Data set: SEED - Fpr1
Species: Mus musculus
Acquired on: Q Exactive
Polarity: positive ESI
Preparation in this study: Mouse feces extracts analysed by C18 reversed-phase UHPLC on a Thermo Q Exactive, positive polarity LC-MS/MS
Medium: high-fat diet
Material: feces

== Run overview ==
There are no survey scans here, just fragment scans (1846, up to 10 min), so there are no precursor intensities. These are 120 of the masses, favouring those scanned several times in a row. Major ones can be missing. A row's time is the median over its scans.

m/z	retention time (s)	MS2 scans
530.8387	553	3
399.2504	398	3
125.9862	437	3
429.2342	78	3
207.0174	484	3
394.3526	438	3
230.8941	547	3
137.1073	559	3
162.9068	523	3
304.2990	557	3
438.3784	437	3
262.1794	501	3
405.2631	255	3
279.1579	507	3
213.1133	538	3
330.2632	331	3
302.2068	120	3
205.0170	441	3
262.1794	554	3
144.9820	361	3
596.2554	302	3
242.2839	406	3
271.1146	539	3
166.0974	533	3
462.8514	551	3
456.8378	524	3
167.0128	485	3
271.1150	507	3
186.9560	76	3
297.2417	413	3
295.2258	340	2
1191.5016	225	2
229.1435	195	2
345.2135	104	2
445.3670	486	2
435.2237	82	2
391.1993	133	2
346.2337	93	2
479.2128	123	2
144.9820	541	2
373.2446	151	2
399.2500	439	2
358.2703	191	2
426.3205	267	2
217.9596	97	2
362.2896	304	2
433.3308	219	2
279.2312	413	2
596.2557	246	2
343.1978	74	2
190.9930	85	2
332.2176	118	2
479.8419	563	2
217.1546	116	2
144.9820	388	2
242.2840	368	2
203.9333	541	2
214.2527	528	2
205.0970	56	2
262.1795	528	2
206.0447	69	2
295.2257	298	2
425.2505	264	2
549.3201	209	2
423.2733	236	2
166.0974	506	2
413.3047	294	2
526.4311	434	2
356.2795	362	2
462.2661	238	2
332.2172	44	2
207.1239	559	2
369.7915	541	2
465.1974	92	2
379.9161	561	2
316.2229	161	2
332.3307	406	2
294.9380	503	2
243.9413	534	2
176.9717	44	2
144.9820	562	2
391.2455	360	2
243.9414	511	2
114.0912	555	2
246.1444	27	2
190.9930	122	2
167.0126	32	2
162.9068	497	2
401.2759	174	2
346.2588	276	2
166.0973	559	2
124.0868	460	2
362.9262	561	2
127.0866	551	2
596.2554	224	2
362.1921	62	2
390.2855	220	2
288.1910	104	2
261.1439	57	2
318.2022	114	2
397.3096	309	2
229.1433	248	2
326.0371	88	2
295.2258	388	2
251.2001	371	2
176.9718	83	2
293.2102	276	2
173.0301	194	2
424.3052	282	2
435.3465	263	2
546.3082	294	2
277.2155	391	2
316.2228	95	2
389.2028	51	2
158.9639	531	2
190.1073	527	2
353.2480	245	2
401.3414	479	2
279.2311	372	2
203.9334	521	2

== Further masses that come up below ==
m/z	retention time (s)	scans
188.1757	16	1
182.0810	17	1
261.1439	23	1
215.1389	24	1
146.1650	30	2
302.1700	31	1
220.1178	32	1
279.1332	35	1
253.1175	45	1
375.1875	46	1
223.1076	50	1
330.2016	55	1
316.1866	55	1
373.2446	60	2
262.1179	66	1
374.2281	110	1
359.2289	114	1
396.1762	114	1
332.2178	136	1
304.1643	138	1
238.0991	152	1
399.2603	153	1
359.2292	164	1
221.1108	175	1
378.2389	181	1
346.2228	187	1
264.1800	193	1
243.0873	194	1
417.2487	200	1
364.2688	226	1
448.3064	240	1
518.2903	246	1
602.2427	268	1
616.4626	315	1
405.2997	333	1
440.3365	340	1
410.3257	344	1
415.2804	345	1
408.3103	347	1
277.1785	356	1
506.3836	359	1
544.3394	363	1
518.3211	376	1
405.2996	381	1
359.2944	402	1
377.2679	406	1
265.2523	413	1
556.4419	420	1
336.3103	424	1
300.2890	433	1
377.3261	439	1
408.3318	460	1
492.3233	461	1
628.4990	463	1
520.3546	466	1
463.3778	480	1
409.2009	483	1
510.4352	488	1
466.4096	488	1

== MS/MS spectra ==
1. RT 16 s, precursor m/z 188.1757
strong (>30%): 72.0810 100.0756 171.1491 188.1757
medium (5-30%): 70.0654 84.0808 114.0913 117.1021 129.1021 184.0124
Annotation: [M+H]+, C9H21N3O, CC(=O)NCCCNCCCCN, N1-Acetylspermidine [level 2]. (Organic acids and derivatives > Carboximidic acids and derivatives).
Peak formulas, by exact mass: 70.0654 C4H8N+ (loss of C5H14N2O); 72.0810 C4H10N+ from *CCCCN; 84.0808 C5H10N+ (loss of C4H12N2O); 100.0756 C5H10NO+ from *CCCNC(C)=O; 114.0913 C6H12NO+ (loss of C3H10N2); 117.1021 C5H13N2O+ from *NCCCNC(C)=O; 129.1021 C6H13N2O+ from *CNCCCNC(C)=O; 171.1491 C9H19N2O+ (loss of NH3); 188.1757 C9H22N3O+ precursor

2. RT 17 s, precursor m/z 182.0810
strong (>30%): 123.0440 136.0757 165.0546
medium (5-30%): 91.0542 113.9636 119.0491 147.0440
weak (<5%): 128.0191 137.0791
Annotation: Tyrosine, C9H11NO3, [M+H]+, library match (level 2). SMILES c1cc(O)ccc1CC(N)C(=O)O. (Organic acids and derivatives / Carboxylic acids and derivatives).
Peak formulas, by exact mass: 91.0542 C7H7+ (loss of C2H5NO3); 119.0491 C8H7O+ (loss of CH5NO2); 123.0440 C7H7O2+ (loss of C2H5NO); 136.0757 C8H10NO+ (loss of CH2O2); 147.0440 C9H7O2+ (loss of H2O + NH3); 165.0546 C9H9O3+ (loss of NH3)

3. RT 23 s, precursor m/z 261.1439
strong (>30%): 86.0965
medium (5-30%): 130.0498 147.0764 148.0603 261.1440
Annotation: [M+H]+, C11H20N2O5, CC(C)CC(N)C(=O)NC(CCC(=O)O)C(=O)O, Leu-Glu [level 2] Isomers are not excluded. Class: Organic acids and derivatives > Carboxylic acids and derivatives.
Peak formulas, by exact mass: 86.0965 C5H12N+ (loss of C6H9NO5); 130.0498 C5H8NO3+ (loss of C6H13NO2); 147.0764 C5H11N2O3+ (loss of C6H10O2); 148.0603 C5H10NO4+ (loss of C6H11NO); 261.1440 C11H21N2O5+ precursor

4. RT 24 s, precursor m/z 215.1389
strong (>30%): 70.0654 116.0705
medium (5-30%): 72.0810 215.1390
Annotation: Level 2: H-Pro-Val-OH | C10H18N2O3 | [M+H]+ | CC(C)C(NC(=O)C1CCCN1)C(=O)O. Compound class: Organic acids and derivatives / Carboxylic acids and derivatives.
Peak formulas, by exact mass: 70.0654 C4H8N+ pyrrolinium (proline/pyrrolidine immonium); 72.0810 C4H10N+ valine immonium; 116.0705 C5H10NO2+ from *NC(C(=O)O)C(C)C; 215.1390 C10H19N2O3+ precursor

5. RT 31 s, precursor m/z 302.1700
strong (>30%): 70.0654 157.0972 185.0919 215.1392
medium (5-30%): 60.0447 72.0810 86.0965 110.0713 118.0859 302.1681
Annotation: Likely Ser-Pro-Val, CC(C)C(NC(=O)C1CCCN1C(=O)C(N)CO)C(=O)O or a close isomer (C13H23N3O5, [M+H]+). Confidence 0.70.
Peak formulas, by exact mass: 60.0447 C2H6NO+; 70.0654 C4H8N+; 72.0810 C4H10N+; 86.0965 C5H12N+; 110.0713 C5H8N3+ (loss of C8H16O5); 118.0859 C5H12NO2+ (loss of C8H12N2O3); 157.0972 C7H13N2O2+ (loss of C6H11NO3); 185.0919 C8H13N2O3+ (loss of C5H11NO2); 215.1392 C10H19N2O3+ (loss of C3H5NO2); 302.1681 C13H24N3O5+ precursor

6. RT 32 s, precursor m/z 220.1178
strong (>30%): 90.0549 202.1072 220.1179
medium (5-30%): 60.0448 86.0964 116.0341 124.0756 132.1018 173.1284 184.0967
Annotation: [M+H]+, C9H17NO5, C(O)C(C)(C)C(O)C(=O)NCCC(=O)O, pantothenic acid [level 2]. Compound class: Organic oxygen compounds > Organooxygen compounds.
Peak formulas, by exact mass: 86.0964 C5H12N+ (loss of C4H6O5); 90.0549 C3H8NO2+ (loss of C6H10O3); 116.0341 C4H6NO3+ from *C(=O)NCCC(=O)O; 124.0756 C7H10NO+; 184.0967 C9H14NO3+ (loss of 2 H2O); 202.1072 C9H16NO4+ (loss of H2O); 220.1179 C9H18NO5+ precursor

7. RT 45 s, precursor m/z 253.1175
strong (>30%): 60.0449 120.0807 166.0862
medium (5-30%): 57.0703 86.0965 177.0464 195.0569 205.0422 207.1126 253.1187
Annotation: C12H16N2O4, [M+H]+: Ser-phe or an isomer (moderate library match). O=C(NC(Cc1ccccc1)C(=O)O)C(N)CO. Class: Organic acids and derivatives / Carboxylic acids and derivatives.
Peak formulas, by exact mass: 57.0703 C4H9+ (loss of C8H8N2O4); 60.0449 C2H6NO+ (loss of C10H11NO3); 86.0965 C5H12N+ (loss of C7H5NO4); 120.0807 C8H10N+ (loss of C4H7NO4); 166.0862 C9H12NO2+ (loss of C3H5NO2); 207.1126 C11H15N2O2+ (loss of CH2O2); 253.1187 C12H17N2O4+ precursor

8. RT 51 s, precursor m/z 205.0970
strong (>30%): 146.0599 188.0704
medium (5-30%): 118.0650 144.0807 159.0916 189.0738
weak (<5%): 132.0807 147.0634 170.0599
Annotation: Putatively Tryptophan (C11H12N2O2, [M+H]+): c1cccc2c(CC(N)C(=O)O)c[nH]c12 The isomer O=C(O)CNCc1c[nH]c2ccccc12 fits about as well.
Peak formulas, by exact mass: 118.0650 C8H8N+ (loss of C3H5NO2); 132.0807 C9H10N+ (loss of C2H3NO2); 144.0807 C10H10N+ (loss of CH3NO2); 146.0599 C9H8NO+ (loss of C2H5NO); 159.0916 C10H11N2+ (loss of CH2O2); 170.0599 C11H8NO+ (loss of H2O + NH3); 188.0704 C11H10NO2+ (loss of NH3)

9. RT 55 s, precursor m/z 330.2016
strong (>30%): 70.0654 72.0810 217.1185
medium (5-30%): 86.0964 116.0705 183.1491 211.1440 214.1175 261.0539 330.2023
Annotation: Tentatively Ile-Pro-Thr, CCC(C)C(N)C(=O)N1CCCC1C(=O)NC(C(=O)O)C(C)O or a related isomer (C15H27N3O5, [M+H]+). Confidence 0.60. Class: Carboxylic acids and derivatives.
Peak formulas, by exact mass: 70.0654 C4H8N+; 72.0810 C4H10N+; 86.0964 C5H12N+; 116.0705 C5H10NO2+; 183.1491 C10H19N2O+ (loss of C5H9NO4); 211.1440 C11H19N2O2+ (loss of C4H9NO3); 217.1185 C9H17N2O4+ (loss of C6H11NO); 330.2023 C15H28N3O5+ precursor

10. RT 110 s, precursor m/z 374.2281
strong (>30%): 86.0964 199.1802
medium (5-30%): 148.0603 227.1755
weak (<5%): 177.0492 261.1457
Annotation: Tentatively Ile-Ile-Glu, CCC(C)C(N)C(=O)NC(C(=O)NC(CCC(=O)O)C(=O)O)C(C)CC or a related isomer (C17H31N3O6, [M+H]+). Confidence 0.51.
Peak formulas, by exact mass: 86.0964 C5H12N+; 148.0603 C5H10NO4+; 199.1802 C11H23N2O+ (loss of C6H9NO5); 227.1755 C12H23N2O2+ (loss of C5H9NO4)
Candidates for C17H31N3O6 [M+H]+, with the chance of each: Ile-Ile-Glu, CCC(C)C(N)C(=O)NC(C(=O)NC(CCC(=O)O)C(=O)O)C(C)CC, p=0.16; Leu-Leu-Glu, CC(C)CC(N)C(=O)NC(CC(C)C)C(=O)NC(CCC(=O)O)C(=O)O, p=0.10; Ile-Leu-Glu, CCC(C)C(N)C(=O)NC(CC(C)C)C(=O)NC(CCC(=O)O)C(=O)O, p=0.07; Leu-Ile-Glu, CCC(C)C(NC(=O)C(N)CC(C)C)C(=O)NC(CCC(=O)O)C(=O)O, p=0.05; something else, p=0.62

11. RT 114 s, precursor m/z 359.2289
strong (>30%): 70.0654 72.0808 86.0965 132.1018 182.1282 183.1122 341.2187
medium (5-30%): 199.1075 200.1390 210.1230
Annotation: Tentatively Gln-Val-Leu, CC(C)CC(NC(=O)C(NC(=O)C(N)CCC(N)=O)C(C)C)C(=O)O or a related isomer (C16H30N4O5, [M+H]+). Confidence 0.51.
Peak formulas, by exact mass: 70.0654 C4H8N+; 72.0808 C4H10N+; 86.0965 C5H12N+; 132.1018 C6H14NO2+; 182.1282 C9H16N3O+ (loss of C7H15NO4); 183.1122 C9H15N2O2+ (loss of C7H16N2O3); 199.1075 C9H15N2O3+ (loss of C7H16N2O2); 200.1390 C9H18N3O2+ (loss of C7H13NO3); 210.1230 C10H16N3O2+ (loss of C6H15NO3); 341.2187 C16H29N4O4+ (loss of H2O)
Candidates for C16H30N4O5 [M+H]+, with the chance of each: Gln-Val-Leu, CC(C)CC(NC(=O)C(NC(=O)C(N)CCC(N)=O)C(C)C)C(=O)O, p=0.33; Gln-Val-Ile, CCC(C)C(NC(=O)C(NC(=O)C(N)CCC(N)=O)C(C)C)C(=O)O, p=0.12; something else, p=0.55

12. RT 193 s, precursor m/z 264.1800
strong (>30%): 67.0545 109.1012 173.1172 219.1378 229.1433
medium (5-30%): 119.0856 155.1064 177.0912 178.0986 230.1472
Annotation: Tentatively the lipid MG 9:1;O (C12H22O5, [M+NH4]+). Confidence 0.55.
Peak formulas, by exact mass: 67.0545 C5H7+; 109.1012 C8H13+; 119.0856 C9H11+; 155.1064 C9H15O2+; 173.1172 C9H17O3+ (loss of C3H9NO2); 229.1433 C12H21O4+ (loss of H2O + NH3)

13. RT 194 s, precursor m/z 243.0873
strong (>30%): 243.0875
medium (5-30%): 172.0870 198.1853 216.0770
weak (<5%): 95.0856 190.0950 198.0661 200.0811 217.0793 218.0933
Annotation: Likely lumichrome, Cc1cc2nc3[nH]c(=O)[nH]c(=O)c3nc2cc1C (C12H10N4O2, [M+H]+). Confidence 0.89.
Peak formulas, by exact mass: 172.0870 C10H10N3+ (loss of C2HNO2); 198.0661 C11H8N3O+ (loss of CH3NO); 200.0811 C11H10N3O+ (loss of HNCO); 216.0770 C11H10N3O2+ (loss of HCN); 243.0875 C12H11N4O2+ precursor
Candidates for C12H10N4O2 [M+H]+, with the chance of each: lumichrome, Cc1cc2nc3[nH]c(=O)[nH]c(=O)c3nc2cc1C, p=0.89; something else, p=0.11

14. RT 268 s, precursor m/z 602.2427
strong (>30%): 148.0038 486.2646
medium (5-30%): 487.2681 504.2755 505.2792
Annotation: taurodeoxycholic acid 3-sulfate, CC(CCC(=O)NCCS(=O)(=O)O)C1CCC2C3CCC4CC(OS(=O)(=O)O)CCC4(C)C3CC(O)C12C or a close isomer (C26H45NO9S2, [M+Na]+). Confidence 0.98. Class: Steroids and steroid derivatives.
Peak formulas, by exact mass: 486.2646 C25H42O7S+•; 504.2755 C26H43NNaO5S+ (loss of H2O4S)
Candidates for C26H45NO9S2 [M+Na]+, with the chance of each: taurodeoxycholic acid 3-sulfate, CC(CCC(=O)NCCS(=O)(=O)O)C1CCC2C3CCC4CC(OS(=O)(=O)O)CCC4(C)C3CC(O)C12C, p=0.35; Taurochenodeoxycholic acid 3-sulfate, CC(CCC(=O)NCCS(=O)(=O)O)C1CCC2C3C(O)CC4CC(OS(=O)(=O)O)CCC4(C)C3CCC12C, p=0.08; Taurochenodeoxycholic acid 7-sulfate, CC(CCC(=O)NCCS(=O)(=O)O)C1CCC2C3C(OS(=O)(=O)O)CC4CC(O)CCC4(C)C3CCC12C, p=0.05; something else, p=0.52

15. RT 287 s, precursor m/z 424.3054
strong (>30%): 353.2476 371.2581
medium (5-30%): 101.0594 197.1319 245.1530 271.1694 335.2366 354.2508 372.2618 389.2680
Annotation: Likely 3-Dehydrocholic acid, CC(CCC(=O)O)C1CCC2C3C(O)CC4CC(=O)CCC4(C)C3CC(O)C12C or a close isomer (C24H38O5, [M+NH4]+). Confidence 0.87. Class: Steroids and steroid derivatives.
Peak formulas, by exact mass: 101.0594 C5H9O2+; 197.1319 C15H17+; 335.2366 C24H31O+; 353.2476 C24H33O2+; 371.2581 C24H35O3+ (loss of 2 H2O + NH3); 389.2680 C24H37O4+ (loss of H2O + NH3)
Candidates for C24H38O5 [M+NH4]+, with the chance of each: 3-Dehydrocholic acid, CC(CCC(=O)O)C1CCC2C3C(O)CC4CC(=O)CCC4(C)C3CC(O)C12C, p=0.39; something else, p=0.61

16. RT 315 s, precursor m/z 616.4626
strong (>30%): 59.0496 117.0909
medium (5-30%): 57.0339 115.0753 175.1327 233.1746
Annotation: Likely PPG (10), CC(O)COC(C)COC(C)COC(C)COC(C)COC(C)COC(C)COC(C)COC(C)COC(C)CO (C30H62O11, [M+NH4]+). Confidence 0.81.
Peak formulas, by exact mass: 57.0339 C3H5O+; 59.0496 C3H7O+; 115.0753 C6H11O2+; 117.0909 C6H13O2+; 175.1327 C9H19O3+; 233.1746 C12H25O4+
Candidates for C30H62O11 [M+NH4]+, with the chance of each: PPG (10), CC(O)COC(C)COC(C)COC(C)COC(C)COC(C)COC(C)COC(C)COC(C)COC(C)CO, p=0.81; CC(O)COC(C)COC(C)COC(C)COC(C)COCC(C)OCC(C)OCC(C)OCC(C)OCC(C)O, p=0.06; something else, p=0.13

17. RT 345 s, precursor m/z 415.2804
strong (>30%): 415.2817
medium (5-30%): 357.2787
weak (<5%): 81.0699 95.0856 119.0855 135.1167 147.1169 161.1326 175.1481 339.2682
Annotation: C24H40O4, [M+Na]+: ChenoDeoxyCholic acid or an isomer (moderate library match). CC(CCC(=O)O)C1CCC2C3C(O)CC4CC(O)CCC4(C)C3CCC12C The isomer Deoxycholic acid (CC(CCC(=O)O)C1CCC2C3CCC4CC(O)CCC4(C)C3CC(O)C12C) fits about as well.
Peak formulas, by exact mass: 95.0856 C7H11+; 119.0855 C9H11+; 135.1167 C10H15+; 147.1169 C11H15+; 161.1326 C12H17+; 175.1481 C13H19+; 339.2682 C24H35O+; 357.2787 C24H37O2+; 415.2817 C24H40NaO4+ precursor

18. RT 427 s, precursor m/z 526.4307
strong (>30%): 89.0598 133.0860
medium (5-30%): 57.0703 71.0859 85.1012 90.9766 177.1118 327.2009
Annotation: Likely CCCCCCCCCCCCCOCCOCCOCCOCCOCCOCCOCCO or a close isomer (C27H56O8, [M+NH4]+). Confidence 0.70. Class: Organooxygen compounds.
Peak formulas, by exact mass: 57.0703 C4H9+; 71.0859 C5H11+; 85.1012 C6H13+; 327.2009 C14H31O8+ (loss of C13H29N)

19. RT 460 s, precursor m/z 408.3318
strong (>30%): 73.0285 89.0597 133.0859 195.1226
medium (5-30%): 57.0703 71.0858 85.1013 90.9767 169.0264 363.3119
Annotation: Tentatively 2-[2-[2-(2-dodecoxyethoxy)ethoxy]ethoxy]ethyl formate, CCCCCCCCCCCCOCCOCCOCCOCCOC=O or a related isomer (C21H42O6, [M+NH4]+). Confidence 0.69. Class: Carboxylic acids and derivatives.
Peak formulas, by exact mass: 57.0703 C4H9+; 71.0858 C5H11+; 73.0285 C3H5O2+; 85.1013 C6H13+; 195.1226 C8H19O5+

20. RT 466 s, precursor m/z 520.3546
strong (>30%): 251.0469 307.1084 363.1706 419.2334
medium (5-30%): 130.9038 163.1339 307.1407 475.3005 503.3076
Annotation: Tentatively bis(2,4-ditert-butylphenyl) ethyl phosphate, CCOP(=O)(Oc1ccc(C(C)(C)C)cc1C(C)(C)C)Oc1ccc(C(C)(C)C)cc1C(C)(C)C (C30H47O4P, [M+NH4]+). Confidence 0.63.
Peak formulas, by exact mass: 251.0469 C12H12O4P+; 307.1084 C16H20O4P+; 363.1706 C20H28O4P+ (loss of C10H23N); 419.2334 C24H36O4P+ (loss of C6H15N)
Candidates for C30H47O4P [M+NH4]+, with the chance of each: bis(2,4-ditert-butylphenyl) ethyl phosphate, CCOP(=O)(Oc1ccc(C(C)(C)C)cc1C(C)(C)C)Oc1ccc(C(C)(C)C)cc1C(C)(C)C, p=0.63; something else, p=0.37

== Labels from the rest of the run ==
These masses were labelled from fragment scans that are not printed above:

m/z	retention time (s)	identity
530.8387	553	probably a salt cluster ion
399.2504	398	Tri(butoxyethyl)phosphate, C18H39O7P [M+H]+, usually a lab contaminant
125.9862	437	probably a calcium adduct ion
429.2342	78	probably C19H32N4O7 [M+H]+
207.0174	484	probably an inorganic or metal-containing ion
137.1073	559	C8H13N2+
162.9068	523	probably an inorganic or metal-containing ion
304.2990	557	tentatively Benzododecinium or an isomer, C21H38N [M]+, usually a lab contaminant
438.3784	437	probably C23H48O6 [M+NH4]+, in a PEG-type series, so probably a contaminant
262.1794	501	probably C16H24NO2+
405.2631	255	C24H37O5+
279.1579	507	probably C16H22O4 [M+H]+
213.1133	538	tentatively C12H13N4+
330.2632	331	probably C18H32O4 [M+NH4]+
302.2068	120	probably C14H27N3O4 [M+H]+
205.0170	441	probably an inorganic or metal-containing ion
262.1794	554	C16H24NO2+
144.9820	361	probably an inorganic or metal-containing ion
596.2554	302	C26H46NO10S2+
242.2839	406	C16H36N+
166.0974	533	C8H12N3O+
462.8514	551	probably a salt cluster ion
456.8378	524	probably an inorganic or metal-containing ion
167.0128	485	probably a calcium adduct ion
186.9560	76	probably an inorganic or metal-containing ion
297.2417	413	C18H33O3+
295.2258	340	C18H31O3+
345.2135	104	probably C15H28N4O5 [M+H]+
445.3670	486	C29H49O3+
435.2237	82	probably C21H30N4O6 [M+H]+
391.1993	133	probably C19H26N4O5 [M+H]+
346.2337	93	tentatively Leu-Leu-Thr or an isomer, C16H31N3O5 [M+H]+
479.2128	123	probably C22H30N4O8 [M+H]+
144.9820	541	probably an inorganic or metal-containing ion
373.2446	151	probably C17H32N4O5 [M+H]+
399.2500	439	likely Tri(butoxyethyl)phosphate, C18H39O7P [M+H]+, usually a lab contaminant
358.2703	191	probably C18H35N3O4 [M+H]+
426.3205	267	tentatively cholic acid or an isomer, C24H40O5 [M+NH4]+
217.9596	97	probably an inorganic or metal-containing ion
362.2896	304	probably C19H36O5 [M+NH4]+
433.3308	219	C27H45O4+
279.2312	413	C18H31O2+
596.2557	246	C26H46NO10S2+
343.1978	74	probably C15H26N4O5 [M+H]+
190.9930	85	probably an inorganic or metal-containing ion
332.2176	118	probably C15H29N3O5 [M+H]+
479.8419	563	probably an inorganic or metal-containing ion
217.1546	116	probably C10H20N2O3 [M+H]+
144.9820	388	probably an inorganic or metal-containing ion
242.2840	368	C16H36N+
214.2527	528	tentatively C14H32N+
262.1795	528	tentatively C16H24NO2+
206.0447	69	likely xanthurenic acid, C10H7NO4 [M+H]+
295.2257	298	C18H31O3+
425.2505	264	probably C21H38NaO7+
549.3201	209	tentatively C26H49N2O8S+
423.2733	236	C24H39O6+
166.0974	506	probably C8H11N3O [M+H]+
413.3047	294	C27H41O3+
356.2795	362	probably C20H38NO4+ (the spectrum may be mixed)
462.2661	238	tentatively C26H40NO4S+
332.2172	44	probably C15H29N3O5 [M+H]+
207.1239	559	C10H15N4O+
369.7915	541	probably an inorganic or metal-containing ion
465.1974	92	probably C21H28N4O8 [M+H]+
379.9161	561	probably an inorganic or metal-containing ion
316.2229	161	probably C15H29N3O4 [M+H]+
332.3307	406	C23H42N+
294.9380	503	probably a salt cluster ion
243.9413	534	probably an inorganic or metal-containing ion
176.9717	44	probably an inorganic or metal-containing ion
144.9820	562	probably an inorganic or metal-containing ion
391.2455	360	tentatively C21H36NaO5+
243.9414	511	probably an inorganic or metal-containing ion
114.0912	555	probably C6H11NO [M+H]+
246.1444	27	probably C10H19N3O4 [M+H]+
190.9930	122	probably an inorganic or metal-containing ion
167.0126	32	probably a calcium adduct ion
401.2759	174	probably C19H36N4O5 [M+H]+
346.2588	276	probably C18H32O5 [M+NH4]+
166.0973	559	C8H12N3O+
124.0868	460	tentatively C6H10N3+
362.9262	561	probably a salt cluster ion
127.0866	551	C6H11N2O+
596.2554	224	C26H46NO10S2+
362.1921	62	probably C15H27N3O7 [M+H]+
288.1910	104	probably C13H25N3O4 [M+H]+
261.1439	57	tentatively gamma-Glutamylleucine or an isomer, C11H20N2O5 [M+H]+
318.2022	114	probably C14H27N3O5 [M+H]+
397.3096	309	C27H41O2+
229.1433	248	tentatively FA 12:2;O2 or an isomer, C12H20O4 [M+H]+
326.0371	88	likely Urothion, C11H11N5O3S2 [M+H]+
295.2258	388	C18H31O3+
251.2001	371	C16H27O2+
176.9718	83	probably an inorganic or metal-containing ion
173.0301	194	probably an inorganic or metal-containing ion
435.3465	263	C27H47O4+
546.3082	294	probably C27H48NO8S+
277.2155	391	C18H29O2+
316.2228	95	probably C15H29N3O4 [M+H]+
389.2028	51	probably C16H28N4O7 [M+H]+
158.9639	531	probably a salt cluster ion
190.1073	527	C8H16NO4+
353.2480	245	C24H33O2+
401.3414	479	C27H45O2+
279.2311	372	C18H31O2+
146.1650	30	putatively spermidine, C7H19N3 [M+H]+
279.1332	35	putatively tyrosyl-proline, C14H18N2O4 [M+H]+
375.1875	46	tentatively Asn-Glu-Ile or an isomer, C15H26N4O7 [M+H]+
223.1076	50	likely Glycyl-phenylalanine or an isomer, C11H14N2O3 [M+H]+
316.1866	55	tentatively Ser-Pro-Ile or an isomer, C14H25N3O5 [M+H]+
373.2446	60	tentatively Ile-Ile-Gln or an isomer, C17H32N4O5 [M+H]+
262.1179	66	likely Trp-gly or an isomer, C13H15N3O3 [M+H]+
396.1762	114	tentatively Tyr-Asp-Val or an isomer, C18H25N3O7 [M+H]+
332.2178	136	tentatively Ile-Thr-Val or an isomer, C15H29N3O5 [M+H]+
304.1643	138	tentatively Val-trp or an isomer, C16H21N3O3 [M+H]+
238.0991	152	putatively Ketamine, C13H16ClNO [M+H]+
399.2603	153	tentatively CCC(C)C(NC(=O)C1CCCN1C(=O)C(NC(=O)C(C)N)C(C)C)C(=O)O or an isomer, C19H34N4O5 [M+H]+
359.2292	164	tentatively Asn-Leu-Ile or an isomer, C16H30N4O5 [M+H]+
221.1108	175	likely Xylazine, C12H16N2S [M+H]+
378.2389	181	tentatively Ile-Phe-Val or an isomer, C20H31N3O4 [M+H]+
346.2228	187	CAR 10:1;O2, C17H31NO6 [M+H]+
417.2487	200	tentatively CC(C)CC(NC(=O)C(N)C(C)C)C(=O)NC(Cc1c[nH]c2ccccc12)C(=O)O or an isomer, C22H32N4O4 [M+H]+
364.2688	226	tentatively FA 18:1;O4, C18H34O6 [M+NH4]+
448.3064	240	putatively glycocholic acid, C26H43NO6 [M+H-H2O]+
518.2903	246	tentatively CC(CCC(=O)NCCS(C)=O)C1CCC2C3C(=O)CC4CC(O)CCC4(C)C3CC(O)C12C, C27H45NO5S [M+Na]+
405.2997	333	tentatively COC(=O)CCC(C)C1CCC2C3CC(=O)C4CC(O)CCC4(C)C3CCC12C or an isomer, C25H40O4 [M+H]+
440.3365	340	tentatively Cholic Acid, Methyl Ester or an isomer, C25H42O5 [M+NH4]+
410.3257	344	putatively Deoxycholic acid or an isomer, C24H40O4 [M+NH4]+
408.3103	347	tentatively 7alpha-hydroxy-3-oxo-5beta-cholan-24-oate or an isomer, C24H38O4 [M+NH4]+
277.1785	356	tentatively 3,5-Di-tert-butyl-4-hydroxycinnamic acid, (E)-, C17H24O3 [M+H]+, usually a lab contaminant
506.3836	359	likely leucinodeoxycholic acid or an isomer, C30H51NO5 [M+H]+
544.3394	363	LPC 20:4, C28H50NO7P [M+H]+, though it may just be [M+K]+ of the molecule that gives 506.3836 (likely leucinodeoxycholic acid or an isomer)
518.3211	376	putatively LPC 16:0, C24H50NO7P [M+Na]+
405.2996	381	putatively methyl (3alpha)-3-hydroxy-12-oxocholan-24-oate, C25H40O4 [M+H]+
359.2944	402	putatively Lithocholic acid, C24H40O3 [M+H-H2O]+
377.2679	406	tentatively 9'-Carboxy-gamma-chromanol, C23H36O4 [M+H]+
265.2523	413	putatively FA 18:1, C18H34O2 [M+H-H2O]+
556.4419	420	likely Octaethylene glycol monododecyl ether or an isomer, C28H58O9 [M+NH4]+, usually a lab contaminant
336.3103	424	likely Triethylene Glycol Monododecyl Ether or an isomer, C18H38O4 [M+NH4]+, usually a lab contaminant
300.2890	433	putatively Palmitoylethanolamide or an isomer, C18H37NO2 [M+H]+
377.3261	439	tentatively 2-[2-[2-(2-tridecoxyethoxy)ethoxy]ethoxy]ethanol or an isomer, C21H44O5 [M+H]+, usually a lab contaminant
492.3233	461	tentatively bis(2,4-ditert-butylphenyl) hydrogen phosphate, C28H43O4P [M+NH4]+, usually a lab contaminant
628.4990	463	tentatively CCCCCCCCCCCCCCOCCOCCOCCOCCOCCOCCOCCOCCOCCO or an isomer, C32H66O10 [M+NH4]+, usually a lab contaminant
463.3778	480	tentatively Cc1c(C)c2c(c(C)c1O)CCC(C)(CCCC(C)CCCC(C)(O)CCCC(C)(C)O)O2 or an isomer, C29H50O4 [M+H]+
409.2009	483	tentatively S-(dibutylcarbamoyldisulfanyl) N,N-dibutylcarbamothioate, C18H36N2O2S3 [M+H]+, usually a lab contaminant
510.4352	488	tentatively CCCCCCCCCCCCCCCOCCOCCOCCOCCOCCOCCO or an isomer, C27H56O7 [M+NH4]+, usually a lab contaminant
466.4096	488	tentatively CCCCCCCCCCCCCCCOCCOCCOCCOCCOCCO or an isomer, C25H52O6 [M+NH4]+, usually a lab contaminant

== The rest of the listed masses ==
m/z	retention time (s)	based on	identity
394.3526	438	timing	probably [M+NH4]+ of the molecule that gives 377.3261 (C21H44O5), usually a lab contaminant
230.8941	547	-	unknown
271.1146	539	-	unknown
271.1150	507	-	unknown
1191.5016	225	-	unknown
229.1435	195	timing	probably [M+H-H2O]+ of the molecule that gives 264.1800 (tentatively MG 9:1;O)
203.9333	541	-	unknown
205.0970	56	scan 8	putatively Tryptophan or an isomer, C11H12N2O2 [M+H]+
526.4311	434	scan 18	likely CCCCCCCCCCCCCOCCOCCOCCOCCOCCOCCOCCO or an isomer, C27H56O8 [M+NH4]+, usually a lab contaminant
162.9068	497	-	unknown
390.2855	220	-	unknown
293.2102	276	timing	probably [M+H-2H2O]+ of the molecule that gives 346.2588 (C18H32O5)
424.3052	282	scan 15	likely 3-Dehydrocholic acid or an isomer, C24H38O5 [M+NH4]+
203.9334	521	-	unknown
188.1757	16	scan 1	putatively N1-Acetylspermidine, C9H21N3O [M+H]+
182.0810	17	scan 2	putatively Tyrosine, C9H11NO3 [M+H]+
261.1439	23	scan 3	putatively Leu-Glu or an isomer, C11H20N2O5 [M+H]+
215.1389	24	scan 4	putatively H-Pro-Val-OH, C10H18N2O3 [M+H]+
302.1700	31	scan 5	likely Ser-Pro-Val or an isomer, C13H23N3O5 [M+H]+
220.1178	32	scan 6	putatively pantothenic acid, C9H17NO5 [M+H]+
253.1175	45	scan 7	tentatively Ser-phe or an isomer, C12H16N2O4 [M+H]+
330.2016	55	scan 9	tentatively Ile-Pro-Thr or an isomer, C15H27N3O5 [M+H]+
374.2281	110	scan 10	tentatively Ile-Ile-Glu or an isomer, C17H31N3O6 [M+H]+
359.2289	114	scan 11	tentatively Gln-Val-Leu or an isomer, C16H30N4O5 [M+H]+
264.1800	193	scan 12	tentatively MG 9:1;O, C12H22O5 [M+NH4]+
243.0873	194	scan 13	likely lumichrome, C12H10N4O2 [M+H]+
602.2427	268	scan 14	taurodeoxycholic acid 3-sulfate or an isomer, C26H45NO9S2 [M+Na]+
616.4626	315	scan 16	likely PPG (10), C30H62O11 [M+NH4]+, usually a lab contaminant
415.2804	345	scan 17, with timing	tentatively ChenoDeoxyCholic acid or an isomer, C24H40O4 [M+Na]+, though it may just be [M+Na]+ of the molecule that gives 410.3257 (putatively Deoxycholic acid or an isomer)
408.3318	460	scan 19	tentatively 2-[2-[2-(2-dodecoxyethoxy)ethoxy]ethoxy]ethyl formate or an isomer, C21H42O6 [M+NH4]+, usually a lab contaminant
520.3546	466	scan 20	tentatively bis(2,4-ditert-butylphenyl) ethyl phosphate, C30H47O4P [M+NH4]+, usually a lab contaminant

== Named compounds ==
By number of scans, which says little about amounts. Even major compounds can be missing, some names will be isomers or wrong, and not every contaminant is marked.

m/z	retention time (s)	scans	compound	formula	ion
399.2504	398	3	Tri(butoxyethyl)phosphate, usually a lab contaminant	C18H39O7P	[M+H]+
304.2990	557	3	tentatively Benzododecinium or an isomer, usually a lab contaminant	C21H38N	[M]+
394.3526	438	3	tentatively 2-[2-[2-(2-tridecoxyethoxy)ethoxy]ethoxy]ethanol or an isomer, usually a lab contaminant	C21H44O5	probably [M+NH4]+
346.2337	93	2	tentatively Leu-Leu-Thr or an isomer	C16H31N3O5	[M+H]+
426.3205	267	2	tentatively cholic acid or an isomer	C24H40O5	[M+NH4]+
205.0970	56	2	putatively Tryptophan or an isomer	C11H12N2O2	[M+H]+
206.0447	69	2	likely xanthurenic acid	C10H7NO4	[M+H]+
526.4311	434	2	likely CCCCCCCCCCCCCOCCOCCOCCOCCOCCOCCOCCO or an isomer, usually a lab contaminant	C27H56O8	[M+NH4]+
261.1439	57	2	tentatively gamma-Glutamylleucine or an isomer	C11H20N2O5	[M+H]+
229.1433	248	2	tentatively FA 12:2;O2 or an isomer	C12H20O4	[M+H]+
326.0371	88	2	likely Urothion	C11H11N5O3S2	[M+H]+
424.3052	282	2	likely 3-Dehydrocholic acid or an isomer	C24H38O5	[M+NH4]+
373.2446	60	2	tentatively Ile-Ile-Gln or an isomer	C17H32N4O5	[M+H]+
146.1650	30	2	putatively spermidine	C7H19N3	[M+H]+
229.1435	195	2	tentatively MG 9:1;O	C12H22O5	probably [M+H-H2O]+
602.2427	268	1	taurodeoxycholic acid 3-sulfate or an isomer	C26H45NO9S2	[M+Na]+
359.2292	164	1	tentatively Asn-Leu-Ile or an isomer	C16H30N4O5	[M+H]+
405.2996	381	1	putatively methyl (3alpha)-3-hydroxy-12-oxocholan-24-oate	C25H40O4	[M+H]+
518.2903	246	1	tentatively CC(CCC(=O)NCCS(C)=O)C1CCC2C3C(=O)CC4CC(O)CCC4(C)C3CC(O)C12C	C27H45NO5S	[M+Na]+
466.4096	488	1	tentatively CCCCCCCCCCCCCCCOCCOCCOCCOCCOCCO or an isomer, usually a lab contaminant	C25H52O6	[M+NH4]+
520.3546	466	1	tentatively bis(2,4-ditert-butylphenyl) ethyl phosphate, usually a lab contaminant	C30H47O4P	[M+NH4]+
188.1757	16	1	putatively N1-Acetylspermidine	C9H21N3O	[M+H]+
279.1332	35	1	putatively tyrosyl-proline	C14H18N2O4	[M+H]+
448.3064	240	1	putatively glycocholic acid	C26H43NO6	[M+H-H2O]+
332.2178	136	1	tentatively Ile-Thr-Val or an isomer	C15H29N3O5	[M+H]+
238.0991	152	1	putatively Ketamine	C13H16ClNO	[M+H]+
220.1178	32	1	putatively pantothenic acid	C9H17NO5	[M+H]+
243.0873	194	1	likely lumichrome	C12H10N4O2	[M+H]+
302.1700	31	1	likely Ser-Pro-Val or an isomer	C13H23N3O5	[M+H]+
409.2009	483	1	tentatively S-(dibutylcarbamoyldisulfanyl) N,N-dibutylcarbamothioate, usually a lab contaminant	C18H36N2O2S3	[M+H]+
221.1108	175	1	likely Xylazine	C12H16N2S	[M+H]+
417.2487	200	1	tentatively CC(C)CC(NC(=O)C(N)C(C)C)C(=O)NC(Cc1c[nH]c2ccccc12)C(=O)O or an isomer	C22H32N4O4	[M+H]+
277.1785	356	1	tentatively 3,5-Di-tert-butyl-4-hydroxycinnamic acid, (E)-, usually a lab contaminant	C17H24O3	[M+H]+
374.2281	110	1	tentatively Ile-Ile-Glu or an isomer	C17H31N3O6	[M+H]+
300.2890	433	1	putatively Palmitoylethanolamide or an isomer	C18H37NO2	[M+H]+
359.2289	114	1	tentatively Gln-Val-Leu or an isomer	C16H30N4O5	[M+H]+
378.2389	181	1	tentatively Ile-Phe-Val or an isomer	C20H31N3O4	[M+H]+
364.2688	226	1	tentatively FA 18:1;O4	C18H34O6	[M+NH4]+
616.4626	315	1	likely PPG (10), usually a lab contaminant	C30H62O11	[M+NH4]+
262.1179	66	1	likely Trp-gly or an isomer	C13H15N3O3	[M+H]+
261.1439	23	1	putatively Leu-Glu or an isomer	C11H20N2O5	[M+H]+
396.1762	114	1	tentatively Tyr-Asp-Val or an isomer	C18H25N3O7	[M+H]+
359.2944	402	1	putatively Lithocholic acid	C24H40O3	[M+H-H2O]+
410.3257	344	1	putatively Deoxycholic acid or an isomer	C24H40O4	[M+NH4]+
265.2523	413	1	putatively FA 18:1	C18H34O2	[M+H-H2O]+
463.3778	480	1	tentatively Cc1c(C)c2c(c(C)c1O)CCC(C)(CCCC(C)CCCC(C)(O)CCCC(C)(C)O)O2 or an isomer	C29H50O4	[M+H]+
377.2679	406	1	tentatively 9'-Carboxy-gamma-chromanol	C23H36O4	[M+H]+
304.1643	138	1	tentatively Val-trp or an isomer	C16H21N3O3	[M+H]+
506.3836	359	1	likely leucinodeoxycholic acid or an isomer	C30H51NO5	[M+H]+
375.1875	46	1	tentatively Asn-Glu-Ile or an isomer	C15H26N4O7	[M+H]+
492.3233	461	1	tentatively bis(2,4-ditert-butylphenyl) hydrogen phosphate, usually a lab contaminant	C28H43O4P	[M+NH4]+
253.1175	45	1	tentatively Ser-phe or an isomer	C12H16N2O4	[M+H]+
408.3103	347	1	tentatively 7alpha-hydroxy-3-oxo-5beta-cholan-24-oate or an isomer	C24H38O4	[M+NH4]+
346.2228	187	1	CAR 10:1;O2	C17H31NO6	[M+H]+
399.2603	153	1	tentatively CCC(C)C(NC(=O)C1CCCN1C(=O)C(NC(=O)C(C)N)C(C)C)C(=O)O or an isomer	C19H34N4O5	[M+H]+
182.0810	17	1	putatively Tyrosine	C9H11NO3	[M+H]+
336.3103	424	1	likely Triethylene Glycol Monododecyl Ether or an isomer, usually a lab contaminant	C18H38O4	[M+NH4]+
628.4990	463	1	tentatively CCCCCCCCCCCCCCOCCOCCOCCOCCOCCOCCOCCOCCOCCO or an isomer, usually a lab contaminant	C32H66O10	[M+NH4]+
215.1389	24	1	putatively H-Pro-Val-OH	C10H18N2O3	[M+H]+
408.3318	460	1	tentatively 2-[2-[2-(2-dodecoxyethoxy)ethoxy]ethoxy]ethyl formate or an isomer, usually a lab contaminant	C21H42O6	[M+NH4]+
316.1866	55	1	tentatively Ser-Pro-Ile or an isomer	C14H25N3O5	[M+H]+
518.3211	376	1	putatively LPC 16:0	C24H50NO7P	[M+Na]+
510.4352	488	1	tentatively CCCCCCCCCCCCCCCOCCOCCOCCOCCOCCOCCO or an isomer, usually a lab contaminant	C27H56O7	[M+NH4]+
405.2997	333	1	tentatively COC(=O)CCC(C)C1CCC2C3CC(=O)C4CC(O)CCC4(C)C3CCC12C or an isomer	C25H40O4	[M+H]+
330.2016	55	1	tentatively Ile-Pro-Thr or an isomer	C15H27N3O5	[M+H]+
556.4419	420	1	likely Octaethylene glycol monododecyl ether or an isomer, usually a lab contaminant	C28H58O9	[M+NH4]+
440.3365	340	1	tentatively Cholic Acid, Methyl Ester or an isomer	C25H42O5	[M+NH4]+
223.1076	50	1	likely Glycyl-phenylalanine or an isomer	C11H14N2O3	[M+H]+